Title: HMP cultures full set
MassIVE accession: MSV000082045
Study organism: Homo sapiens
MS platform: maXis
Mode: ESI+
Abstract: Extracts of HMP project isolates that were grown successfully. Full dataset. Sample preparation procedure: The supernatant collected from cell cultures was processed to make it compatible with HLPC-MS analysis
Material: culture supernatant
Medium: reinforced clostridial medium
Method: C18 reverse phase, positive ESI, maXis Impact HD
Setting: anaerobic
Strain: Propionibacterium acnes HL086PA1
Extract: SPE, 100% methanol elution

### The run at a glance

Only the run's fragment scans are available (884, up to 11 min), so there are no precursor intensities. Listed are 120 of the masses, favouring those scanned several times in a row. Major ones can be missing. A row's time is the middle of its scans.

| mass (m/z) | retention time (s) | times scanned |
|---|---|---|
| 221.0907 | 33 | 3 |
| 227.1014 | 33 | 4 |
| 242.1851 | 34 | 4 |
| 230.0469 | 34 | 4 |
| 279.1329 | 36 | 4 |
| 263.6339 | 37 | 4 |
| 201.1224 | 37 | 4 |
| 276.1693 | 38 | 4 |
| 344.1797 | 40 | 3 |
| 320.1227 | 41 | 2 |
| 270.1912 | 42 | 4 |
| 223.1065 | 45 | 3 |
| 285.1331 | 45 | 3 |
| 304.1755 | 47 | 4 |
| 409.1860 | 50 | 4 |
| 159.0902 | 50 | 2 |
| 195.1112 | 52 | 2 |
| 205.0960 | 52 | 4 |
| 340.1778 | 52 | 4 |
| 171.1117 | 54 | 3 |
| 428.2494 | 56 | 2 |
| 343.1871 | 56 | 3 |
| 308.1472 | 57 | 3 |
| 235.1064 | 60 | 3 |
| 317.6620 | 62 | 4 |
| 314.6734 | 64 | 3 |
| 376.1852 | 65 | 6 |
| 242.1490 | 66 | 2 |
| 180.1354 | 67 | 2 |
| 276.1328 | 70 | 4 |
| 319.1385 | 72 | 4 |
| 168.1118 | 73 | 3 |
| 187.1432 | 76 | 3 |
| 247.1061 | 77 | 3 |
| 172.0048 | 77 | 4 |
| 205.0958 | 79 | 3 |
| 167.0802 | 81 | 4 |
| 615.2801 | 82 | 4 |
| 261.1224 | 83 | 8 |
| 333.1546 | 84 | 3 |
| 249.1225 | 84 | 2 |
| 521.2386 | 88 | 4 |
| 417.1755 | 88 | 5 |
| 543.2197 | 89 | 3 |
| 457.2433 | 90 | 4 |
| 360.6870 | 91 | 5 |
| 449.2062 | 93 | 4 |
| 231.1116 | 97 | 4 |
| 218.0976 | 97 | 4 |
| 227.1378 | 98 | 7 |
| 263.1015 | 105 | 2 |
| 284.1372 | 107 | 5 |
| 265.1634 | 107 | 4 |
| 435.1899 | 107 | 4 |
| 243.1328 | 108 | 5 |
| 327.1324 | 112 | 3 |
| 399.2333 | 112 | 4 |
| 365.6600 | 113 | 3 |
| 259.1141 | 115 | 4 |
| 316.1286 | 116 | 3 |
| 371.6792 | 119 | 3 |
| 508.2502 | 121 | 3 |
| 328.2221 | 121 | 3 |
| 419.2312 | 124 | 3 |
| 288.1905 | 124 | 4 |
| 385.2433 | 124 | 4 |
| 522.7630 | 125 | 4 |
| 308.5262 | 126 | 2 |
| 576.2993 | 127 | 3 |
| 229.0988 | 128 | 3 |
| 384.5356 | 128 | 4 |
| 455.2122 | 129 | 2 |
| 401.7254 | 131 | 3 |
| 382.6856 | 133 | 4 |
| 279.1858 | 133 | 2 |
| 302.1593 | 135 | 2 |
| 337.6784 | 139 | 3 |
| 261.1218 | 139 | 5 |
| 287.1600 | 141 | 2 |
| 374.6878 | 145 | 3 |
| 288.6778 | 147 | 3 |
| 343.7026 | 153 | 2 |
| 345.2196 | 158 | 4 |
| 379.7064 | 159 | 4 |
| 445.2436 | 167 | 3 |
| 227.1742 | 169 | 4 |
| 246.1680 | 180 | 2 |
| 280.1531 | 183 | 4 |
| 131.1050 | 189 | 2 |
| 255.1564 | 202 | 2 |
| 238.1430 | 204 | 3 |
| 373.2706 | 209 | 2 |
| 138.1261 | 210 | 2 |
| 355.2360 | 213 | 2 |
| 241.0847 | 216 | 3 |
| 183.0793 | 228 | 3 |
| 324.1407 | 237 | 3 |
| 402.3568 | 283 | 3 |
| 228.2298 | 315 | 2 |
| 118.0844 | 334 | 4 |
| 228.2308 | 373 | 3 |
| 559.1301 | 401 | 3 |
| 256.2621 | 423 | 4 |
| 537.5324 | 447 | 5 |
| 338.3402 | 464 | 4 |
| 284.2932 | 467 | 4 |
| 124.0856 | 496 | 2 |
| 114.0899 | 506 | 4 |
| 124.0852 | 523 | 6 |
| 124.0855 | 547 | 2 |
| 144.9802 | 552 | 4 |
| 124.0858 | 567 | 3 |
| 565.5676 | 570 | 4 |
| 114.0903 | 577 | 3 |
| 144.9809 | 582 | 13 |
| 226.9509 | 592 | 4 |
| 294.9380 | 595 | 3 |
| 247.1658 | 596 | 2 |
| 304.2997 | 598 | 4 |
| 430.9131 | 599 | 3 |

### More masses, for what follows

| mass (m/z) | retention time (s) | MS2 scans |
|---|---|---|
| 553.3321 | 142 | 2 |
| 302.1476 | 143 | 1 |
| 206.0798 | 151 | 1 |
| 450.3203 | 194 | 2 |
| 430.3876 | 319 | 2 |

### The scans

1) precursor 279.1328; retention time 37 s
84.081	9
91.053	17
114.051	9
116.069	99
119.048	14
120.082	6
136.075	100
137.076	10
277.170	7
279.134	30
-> Peaks explained: 136.075 C8H10NO+, 116.069 C5H10NO2+. Tentative: tyrosyl-proline (C14H18N2O4, [M+H]+), NC(Cc1ccc(O)cc1)C(=O)N1CCCC1C(=O)O, or a close isomer. Belongs to Organic acids and derivatives > Carboxylic acids and derivatives.

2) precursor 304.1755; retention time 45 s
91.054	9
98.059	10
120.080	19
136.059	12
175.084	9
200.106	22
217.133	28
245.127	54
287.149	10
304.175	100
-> Likely N=C(N)NCCCC1NC(=O)C(Cc2ccccc2)NC1=O or a close isomer (C15H21N5O2, [M+H]+). (p = 0.76) Likely class: Carboxylic acids and derivatives.

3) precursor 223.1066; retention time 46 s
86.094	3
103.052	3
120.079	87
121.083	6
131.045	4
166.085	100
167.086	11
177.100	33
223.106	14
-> Neutral formula C11H14N2O3 ([M+H]+); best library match Glycyl-L-phenylalanine, SMILES NCC(=O)NC(Cc1ccccc1)C(=O)O. Compound class: Organic acids and derivatives > Carboxylic acids and derivatives.

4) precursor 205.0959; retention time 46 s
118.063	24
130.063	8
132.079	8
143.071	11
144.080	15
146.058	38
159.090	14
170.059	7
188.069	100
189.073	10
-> Neutral losses: H3N (ammonia) to 188.069, CH2O2 (formic acid (or H2O + CO)) to 159.090. Diagnostic: 159.090 tryptophan immonium. Level 2: Tryptophan | C11H12N2O2 | [M+H]+ | NC(Cc1c[nH]c2ccccc12)C(=O)O Could also be O=C(O)CNCc1c[nH]c2ccccc12.

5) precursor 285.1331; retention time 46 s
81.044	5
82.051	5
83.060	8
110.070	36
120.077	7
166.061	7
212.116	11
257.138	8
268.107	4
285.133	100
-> Peaks explained: 257.138 C14H17N4O+, 212.116 C13H14N3+, 110.070 C5H8N3+, 83.060 C4H7N2+. Tentatively CYCLO(-HIS-PHE), O=C1NC(Cc2cnc[nH]2)C(=O)NC1Cc1ccccc1 or a related isomer (C15H16N4O2, [M+H]+). (p = 0.68) Likely class: Carboxylic acids and derivatives.

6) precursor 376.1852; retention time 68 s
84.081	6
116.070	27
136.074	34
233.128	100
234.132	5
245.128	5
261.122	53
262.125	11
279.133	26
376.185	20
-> Assigned product ions: 261.122 C14H17N2O3+, 233.128 C13H17N2O2+. Likely Pro-Tyr-Pro, O=C(NC(Cc1ccc(O)cc1)C(=O)N1CCCC1C(=O)O)C1CCCN1 or a close isomer (C19H25N3O5, [M+H]+). (p = 0.71)

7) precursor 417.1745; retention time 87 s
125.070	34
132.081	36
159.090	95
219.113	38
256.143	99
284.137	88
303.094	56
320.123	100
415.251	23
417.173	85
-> Assigned ions: 284.137 C16H18N3O2+, 256.143 C15H18N3O+, 159.090 C10H11N2+. Likely O=C(O)CC(NC(=O)C(Cc1c[nH]c2ccccc12)NC(=O)C1CCCN1)C(=O)O or a close isomer (C20H24N4O6, [M+H]+). (p = 0.75)

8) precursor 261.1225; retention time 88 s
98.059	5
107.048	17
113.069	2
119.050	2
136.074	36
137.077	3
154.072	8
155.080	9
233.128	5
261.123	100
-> Characteristic ions: 136.074 tyrosine immonium, 107.048 hydroxybenzyl. [M+H]+ of cyclo(tyrosyl-prolyl) (C14H16N2O3); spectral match. O=C1C(Cc2ccc(O)cc2)N=C(O)C2CCCN12. Belongs to Organic acids and derivatives / Carboxylic acids and derivatives.

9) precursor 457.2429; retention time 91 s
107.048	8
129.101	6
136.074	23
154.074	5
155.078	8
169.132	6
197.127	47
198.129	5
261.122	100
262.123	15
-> Peaks explained: 261.122 C14H17N2O3+, 197.127 C10H17N2O2+, 136.074 C8H10NO+. Tentatively Mabetailiamide, CC(C)C1NC(=O)C2CCCN2C(=O)C(Cc2ccc(O)cc2)NC(=O)C2CCCN2C1=O or a related isomer (C24H32N4O5, [M+H]+). (p = 0.58) Likely class: Carboxylic acids and derivatives.

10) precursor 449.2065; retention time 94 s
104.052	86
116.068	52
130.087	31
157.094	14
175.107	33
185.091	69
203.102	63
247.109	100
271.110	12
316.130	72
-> Assigned product ions: 316.130 C13H22N3O4S+, 247.109 C10H19N2O3S+, 203.102 C8H15N2O4+, 185.091 C8H13N2O3+, 175.107 C7H15N2O3+, 104.052 C4H10NS+. Likely CSCCC(NC(=O)C(NC(=O)C(N)C(C)O)C(C)O)C(=O)N1CCCC1C(=O)O or a close isomer (C18H32N4O7S, [M+H]+). (p = 0.76) Likely class: Carboxylic acids and derivatives.

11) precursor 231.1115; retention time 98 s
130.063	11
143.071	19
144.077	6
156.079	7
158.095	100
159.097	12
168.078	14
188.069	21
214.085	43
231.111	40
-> Losses: H3N (ammonia) to 214.085, C2H5NO2 (glycine) to 156.079. Characteristic ions: 130.063 indolylmethyl (quinolinium). [M+H]+ of Tetrahydroharman-3-carboxylic acid (C13H14N2O2); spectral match. CC1NC(C(=O)O)Cc2c1[nH]c1ccccc21. Belongs to Alkaloids and derivatives / Harmala alkaloids.

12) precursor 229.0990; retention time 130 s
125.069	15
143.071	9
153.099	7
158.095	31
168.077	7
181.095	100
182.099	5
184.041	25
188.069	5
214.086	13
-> Mass differences fit C2H7N to 184.041, CH4S to 181.095. Tentatively cyclo(methionylpropyl), CSCCC1NC(=O)C2CCCN2C1=O or a related isomer (C10H16N2O2S, [M+H]+). (p = 0.61) Likely class: Carboxylic acids and derivatives.

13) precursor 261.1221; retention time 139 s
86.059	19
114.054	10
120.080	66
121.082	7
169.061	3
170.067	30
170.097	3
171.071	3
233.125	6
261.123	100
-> Neutral losses: CO (carbon monoxide) to 233.125. Marker ions: 120.080 phenylalanine immonium. C14H16N2O3, [M+H]+: cyclo(Phe-4-Hyp) or an isomer (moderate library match). O=C1NC(Cc2ccccc2)C(=O)N2CC(O)CC12. Class: Organic acids and derivatives / Carboxylic acids and derivatives.

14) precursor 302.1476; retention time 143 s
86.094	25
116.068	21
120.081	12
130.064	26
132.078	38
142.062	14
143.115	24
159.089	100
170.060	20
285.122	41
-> Peaks explained: 285.122 C16H17N2O3+, 159.089 C10H11N2+, 130.064 C9H8N+, 120.081 C8H10N+. Likely trp-pro, NC(Cc1c[nH]c2ccccc12)C(=O)N1CCCC1C(=O)O or a close isomer (C16H19N3O3, [M+H]+). (p = 0.77) Likely class: Carboxylic acids and derivatives.

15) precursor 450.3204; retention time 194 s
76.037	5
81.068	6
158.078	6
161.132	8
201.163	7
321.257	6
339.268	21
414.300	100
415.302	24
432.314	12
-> Assigned ions: 414.300 C26H40NO3+, 339.268 C24H35O+, 201.163 C15H21+, 161.132 C12H17+. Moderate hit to Glycoursodeoxycholic acid, CC(CCC(=O)NCC(=O)O)C1CCC2C3C(O)CC4CC(O)CCC4(C)C3CCC12C; C26H43NO5 as [M+H]+. The formula is firmer than the structure. The spectrum does not separate it from Glycohyodeoxycholic acid (CC(CCC(=O)NCC(=O)O)C1CCC2C3CC(O)C4CC(O)CCC4(C)C3CCC12C).

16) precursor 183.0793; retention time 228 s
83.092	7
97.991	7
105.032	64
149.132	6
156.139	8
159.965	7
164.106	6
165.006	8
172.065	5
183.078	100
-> Mass differences fit C6H6 to 105.032. Likely Benzophenone, O=C(c1ccccc1)c1ccccc1 (C13H10O, [M+H]+). A better scan would help confirm this. (p = 0.84).
Structure candidates for C13H10O [M+H]+, most likely first: Benzophenone, O=C(c1ccccc1)c1ccccc1 (84%) | other (16%)

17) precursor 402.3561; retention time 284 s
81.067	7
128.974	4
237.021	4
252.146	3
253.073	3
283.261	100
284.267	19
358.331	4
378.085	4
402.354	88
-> Tentatively 2-hexadecanoyloxyethyl-bis(2-hydroxyethyl)-methylazanium, CCCCCCCCCCCCCCCC(=O)OCC[N+](C)(CCO)CCO or a related isomer (C23H48NO4, [M]+). A better scan would help confirm this. (p = 0.64)

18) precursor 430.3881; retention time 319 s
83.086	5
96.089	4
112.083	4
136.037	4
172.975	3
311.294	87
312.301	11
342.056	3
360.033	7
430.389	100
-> Peaks explained: 311.294 C20H39O2+, 83.086 C6H11+. Tentatively bis(2-hydroxyethyl)-methyl-(2-octadecanoyloxyethyl)azanium, CCCCCCCCCCCCCCCCCC(=O)OCC[N+](C)(CCO)CCO or a related isomer (C25H52NO4, [M]+). (p = 0.57)

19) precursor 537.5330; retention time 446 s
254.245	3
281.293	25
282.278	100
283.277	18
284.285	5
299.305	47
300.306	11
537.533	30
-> Assigned ions: 299.305 C18H39N2O+, 282.278 C18H36NO+, 281.293 C18H37N2+. Tentatively N-[2-(hexadecanoylamino)ethyl]hexadecanamide, CCCCCCCCCCCCCCCC(=O)NCCNC(=O)CCCCCCCCCCCCCCC or a related isomer (C34H68N2O2, [M+H]+). (p = 0.67) Likely class: Fatty Acyls.

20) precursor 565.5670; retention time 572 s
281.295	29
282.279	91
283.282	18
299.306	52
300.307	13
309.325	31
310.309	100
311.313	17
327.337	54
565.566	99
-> Assigned product ions: 310.309 C20H40NO+, 282.279 C18H36NO+. Likely N-[2-(hexadecanoylamino)ethyl]octadecanamide, CCCCCCCCCCCCCCCCCC(=O)NCCNC(=O)CCCCCCCCCCCCCCC or a close isomer (C36H72N2O2, [M+H]+). (p = 0.73) Likely class: Fatty Acyls.

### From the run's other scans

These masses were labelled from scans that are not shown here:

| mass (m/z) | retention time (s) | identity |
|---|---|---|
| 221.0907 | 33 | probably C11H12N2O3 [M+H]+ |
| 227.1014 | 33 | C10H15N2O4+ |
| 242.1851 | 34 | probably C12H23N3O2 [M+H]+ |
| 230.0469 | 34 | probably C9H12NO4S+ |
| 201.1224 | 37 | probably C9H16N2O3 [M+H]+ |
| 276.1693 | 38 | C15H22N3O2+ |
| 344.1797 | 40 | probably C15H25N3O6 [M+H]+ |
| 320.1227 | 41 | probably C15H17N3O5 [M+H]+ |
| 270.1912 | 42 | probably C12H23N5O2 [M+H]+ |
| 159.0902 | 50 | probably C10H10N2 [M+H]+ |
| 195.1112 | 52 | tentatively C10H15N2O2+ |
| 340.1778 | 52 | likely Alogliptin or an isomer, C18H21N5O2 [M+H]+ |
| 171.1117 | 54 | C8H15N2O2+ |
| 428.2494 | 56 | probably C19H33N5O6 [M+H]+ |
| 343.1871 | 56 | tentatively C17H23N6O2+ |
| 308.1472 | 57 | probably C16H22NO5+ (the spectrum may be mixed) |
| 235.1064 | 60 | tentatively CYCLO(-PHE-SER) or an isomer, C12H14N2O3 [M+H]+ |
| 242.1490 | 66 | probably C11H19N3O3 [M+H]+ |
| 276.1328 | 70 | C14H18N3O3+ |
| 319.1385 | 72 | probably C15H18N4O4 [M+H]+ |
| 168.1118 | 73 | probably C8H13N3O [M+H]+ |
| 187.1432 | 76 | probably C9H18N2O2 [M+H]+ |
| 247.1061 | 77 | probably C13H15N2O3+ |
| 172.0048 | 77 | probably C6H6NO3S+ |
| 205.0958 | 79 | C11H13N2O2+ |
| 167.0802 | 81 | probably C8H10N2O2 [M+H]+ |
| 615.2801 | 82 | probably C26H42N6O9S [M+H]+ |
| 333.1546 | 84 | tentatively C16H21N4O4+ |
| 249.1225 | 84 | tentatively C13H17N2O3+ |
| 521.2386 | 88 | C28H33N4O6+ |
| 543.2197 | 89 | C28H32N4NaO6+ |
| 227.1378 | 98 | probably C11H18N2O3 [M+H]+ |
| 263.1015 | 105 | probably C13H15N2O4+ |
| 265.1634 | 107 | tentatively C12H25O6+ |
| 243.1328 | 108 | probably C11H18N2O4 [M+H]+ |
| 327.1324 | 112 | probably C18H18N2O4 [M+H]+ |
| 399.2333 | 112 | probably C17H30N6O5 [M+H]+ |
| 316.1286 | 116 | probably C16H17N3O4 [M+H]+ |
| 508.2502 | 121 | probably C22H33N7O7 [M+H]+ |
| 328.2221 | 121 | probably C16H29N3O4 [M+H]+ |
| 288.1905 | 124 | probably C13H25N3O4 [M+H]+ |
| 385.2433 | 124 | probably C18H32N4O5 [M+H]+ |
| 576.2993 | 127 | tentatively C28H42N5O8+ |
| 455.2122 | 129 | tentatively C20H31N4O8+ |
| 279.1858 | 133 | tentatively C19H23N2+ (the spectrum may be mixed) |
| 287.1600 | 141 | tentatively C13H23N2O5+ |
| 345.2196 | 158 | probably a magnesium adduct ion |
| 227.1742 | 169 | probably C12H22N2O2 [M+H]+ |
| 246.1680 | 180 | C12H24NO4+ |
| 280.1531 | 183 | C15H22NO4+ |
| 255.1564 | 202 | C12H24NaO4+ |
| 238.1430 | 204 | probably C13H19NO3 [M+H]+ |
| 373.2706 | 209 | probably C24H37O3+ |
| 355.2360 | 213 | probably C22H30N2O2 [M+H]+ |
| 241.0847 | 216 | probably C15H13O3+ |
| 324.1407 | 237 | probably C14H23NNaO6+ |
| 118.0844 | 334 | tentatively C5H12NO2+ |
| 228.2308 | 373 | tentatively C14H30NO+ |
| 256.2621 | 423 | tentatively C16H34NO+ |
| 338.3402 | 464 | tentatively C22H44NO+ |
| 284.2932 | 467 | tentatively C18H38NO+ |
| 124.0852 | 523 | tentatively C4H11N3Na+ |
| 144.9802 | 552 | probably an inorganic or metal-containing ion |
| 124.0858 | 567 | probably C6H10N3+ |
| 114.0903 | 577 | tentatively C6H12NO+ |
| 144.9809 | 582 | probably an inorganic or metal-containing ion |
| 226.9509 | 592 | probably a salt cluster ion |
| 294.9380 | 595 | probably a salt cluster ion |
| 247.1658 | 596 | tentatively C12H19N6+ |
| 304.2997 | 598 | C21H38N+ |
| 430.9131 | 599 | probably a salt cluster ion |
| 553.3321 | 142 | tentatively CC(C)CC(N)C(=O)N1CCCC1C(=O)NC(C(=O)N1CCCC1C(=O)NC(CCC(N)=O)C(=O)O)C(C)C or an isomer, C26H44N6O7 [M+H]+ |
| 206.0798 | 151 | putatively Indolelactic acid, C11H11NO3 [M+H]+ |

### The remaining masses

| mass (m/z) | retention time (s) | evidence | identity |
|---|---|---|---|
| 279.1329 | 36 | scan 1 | tentatively tyrosyl-proline or an isomer, C14H18N2O4 [M+H]+ |
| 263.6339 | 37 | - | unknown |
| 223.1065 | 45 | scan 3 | putatively Glycyl-L-phenylalanine, C11H14N2O3 [M+H]+ |
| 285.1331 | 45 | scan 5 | tentatively CYCLO(-HIS-PHE) or an isomer, C15H16N4O2 [M+H]+ |
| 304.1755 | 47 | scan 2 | likely N=C(N)NCCCC1NC(=O)C(Cc2ccccc2)NC1=O or an isomer, C15H21N5O2 [M+H]+ |
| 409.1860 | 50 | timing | probably [2M+H]+ of the molecule that gives 205.0960 (putatively Tryptophan or an isomer) |
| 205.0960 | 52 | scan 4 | putatively Tryptophan or an isomer, C11H12N2O2 [M+H]+ |
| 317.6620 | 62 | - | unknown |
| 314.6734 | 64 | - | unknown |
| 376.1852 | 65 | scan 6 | likely Pro-Tyr-Pro or an isomer, C19H25N3O5 [M+H]+ |
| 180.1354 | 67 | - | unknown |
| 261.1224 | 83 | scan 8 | putatively cyclo(tyrosyl-prolyl), C14H16N2O3 [M+H]+ |
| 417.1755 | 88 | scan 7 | likely O=C(O)CC(NC(=O)C(Cc1c[nH]c2ccccc12)NC(=O)C1CCCN1)C(=O)O or an isomer, C20H24N4O6 [M+H]+ |
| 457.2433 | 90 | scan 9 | tentatively Mabetailiamide or an isomer, C24H32N4O5 [M+H]+ |
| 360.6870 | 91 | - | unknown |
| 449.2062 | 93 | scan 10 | likely CSCCC(NC(=O)C(NC(=O)C(N)C(C)O)C(C)O)C(=O)N1CCCC1C(=O)O or an isomer, C18H32N4O7S [M+H]+ |
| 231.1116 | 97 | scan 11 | putatively Tetrahydroharman-3-carboxylic acid, C13H14N2O2 [M+H]+ |
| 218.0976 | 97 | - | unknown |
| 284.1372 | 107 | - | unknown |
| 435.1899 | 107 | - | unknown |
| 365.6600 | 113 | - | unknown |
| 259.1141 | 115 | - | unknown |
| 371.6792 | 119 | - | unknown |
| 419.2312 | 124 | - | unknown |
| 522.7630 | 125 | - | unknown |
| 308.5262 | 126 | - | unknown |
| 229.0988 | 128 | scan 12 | tentatively cyclo(methionylpropyl) or an isomer, C10H16N2O2S [M+H]+ |
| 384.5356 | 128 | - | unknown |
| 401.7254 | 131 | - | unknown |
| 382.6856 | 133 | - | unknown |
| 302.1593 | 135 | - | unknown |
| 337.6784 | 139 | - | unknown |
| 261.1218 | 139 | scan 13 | tentatively cyclo(Phe-4-Hyp) or an isomer, C14H16N2O3 [M+H]+ |
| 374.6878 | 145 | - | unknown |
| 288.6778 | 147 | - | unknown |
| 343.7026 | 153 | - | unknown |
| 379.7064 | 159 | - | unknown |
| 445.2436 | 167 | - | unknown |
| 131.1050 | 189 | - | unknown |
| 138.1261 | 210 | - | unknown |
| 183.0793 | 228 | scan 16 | likely Benzophenone, C13H10O [M+H]+, usually a lab contaminant |
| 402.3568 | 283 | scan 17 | tentatively 2-hexadecanoyloxyethyl-bis(2-hydroxyethyl)-methylazanium or an isomer, C23H48NO4 [M]+, usually a lab contaminant |
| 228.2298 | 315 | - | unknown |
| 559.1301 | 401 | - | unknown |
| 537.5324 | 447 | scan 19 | tentatively N-[2-(hexadecanoylamino)ethyl]hexadecanamide or an isomer, C34H68N2O2 [M+H]+, usually a lab contaminant |
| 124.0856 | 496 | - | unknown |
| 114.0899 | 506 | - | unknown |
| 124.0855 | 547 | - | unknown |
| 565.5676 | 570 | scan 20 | likely N-[2-(hexadecanoylamino)ethyl]octadecanamide or an isomer, C36H72N2O2 [M+H]+, usually a lab contaminant |
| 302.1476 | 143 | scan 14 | likely trp-pro or an isomer, C16H19N3O3 [M+H]+ |
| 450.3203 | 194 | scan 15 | tentatively Glycoursodeoxycholic acid or an isomer, C26H43NO5 [M+H]+ |
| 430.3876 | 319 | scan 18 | tentatively bis(2-hydroxyethyl)-methyl-(2-octadecanoyloxyethyl)azanium or an isomer, C25H52NO4 [M]+, usually a lab contaminant |

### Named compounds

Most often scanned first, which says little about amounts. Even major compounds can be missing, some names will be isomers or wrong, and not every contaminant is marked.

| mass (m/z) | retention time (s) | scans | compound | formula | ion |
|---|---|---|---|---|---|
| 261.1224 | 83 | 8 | putatively cyclo(tyrosyl-prolyl) | C14H16N2O3 | [M+H]+ |
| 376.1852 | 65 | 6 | likely Pro-Tyr-Pro or an isomer | C19H25N3O5 | [M+H]+ |
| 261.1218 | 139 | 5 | tentatively cyclo(Phe-4-Hyp) or an isomer | C14H16N2O3 | [M+H]+ |
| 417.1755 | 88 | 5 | likely O=C(O)CC(NC(=O)C(Cc1c[nH]c2ccccc12)NC(=O)C1CCCN1)C(=O)O or an isomer | C20H24N4O6 | [M+H]+ |
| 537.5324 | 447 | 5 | tentatively N-[2-(hexadecanoylamino)ethyl]hexadecanamide or an isomer, usually a lab contaminant | C34H68N2O2 | [M+H]+ |
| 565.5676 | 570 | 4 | likely N-[2-(hexadecanoylamino)ethyl]octadecanamide or an isomer, usually a lab contaminant | C36H72N2O2 | [M+H]+ |
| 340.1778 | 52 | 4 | likely Alogliptin or an isomer | C18H21N5O2 | [M+H]+ |
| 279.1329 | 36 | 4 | tentatively tyrosyl-proline or an isomer | C14H18N2O4 | [M+H]+ |
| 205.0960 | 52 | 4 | putatively Tryptophan or an isomer | C11H12N2O2 | [M+H]+ |
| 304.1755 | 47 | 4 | likely N=C(N)NCCCC1NC(=O)C(Cc2ccccc2)NC1=O or an isomer | C15H21N5O2 | [M+H]+ |
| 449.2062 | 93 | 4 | likely CSCCC(NC(=O)C(NC(=O)C(N)C(C)O)C(C)O)C(=O)N1CCCC1C(=O)O or an isomer | C18H32N4O7S | [M+H]+ |
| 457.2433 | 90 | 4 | tentatively Mabetailiamide or an isomer | C24H32N4O5 | [M+H]+ |
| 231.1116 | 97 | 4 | putatively Tetrahydroharman-3-carboxylic acid | C13H14N2O2 | [M+H]+ |
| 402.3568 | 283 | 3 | tentatively 2-hexadecanoyloxyethyl-bis(2-hydroxyethyl)-methylazanium or an isomer, usually a lab contaminant | C23H48NO4 | [M]+ |
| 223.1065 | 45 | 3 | putatively Glycyl-L-phenylalanine | C11H14N2O3 | [M+H]+ |
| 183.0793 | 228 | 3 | likely Benzophenone, usually a lab contaminant | C13H10O | [M+H]+ |
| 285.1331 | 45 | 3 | tentatively CYCLO(-HIS-PHE) or an isomer | C15H16N4O2 | [M+H]+ |
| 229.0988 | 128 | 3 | tentatively cyclo(methionylpropyl) or an isomer | C10H16N2O2S | [M+H]+ |
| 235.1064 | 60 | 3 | tentatively CYCLO(-PHE-SER) or an isomer | C12H14N2O3 | [M+H]+ |
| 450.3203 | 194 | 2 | tentatively Glycoursodeoxycholic acid or an isomer | C26H43NO5 | [M+H]+ |
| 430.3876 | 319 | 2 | tentatively bis(2-hydroxyethyl)-methyl-(2-octadecanoyloxyethyl)azanium or an isomer, usually a lab contaminant | C25H52NO4 | [M]+ |
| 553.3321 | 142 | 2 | tentatively CC(C)CC(N)C(=O)N1CCCC1C(=O)NC(C(=O)N1CCCC1C(=O)NC(CCC(N)=O)C(=O)O)C(C)C or an isomer | C26H44N6O7 | [M+H]+ |
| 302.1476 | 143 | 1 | likely trp-pro or an isomer | C16H19N3O3 | [M+H]+ |
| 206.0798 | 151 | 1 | putatively Indolelactic acid | C11H11NO3 | [M+H]+ |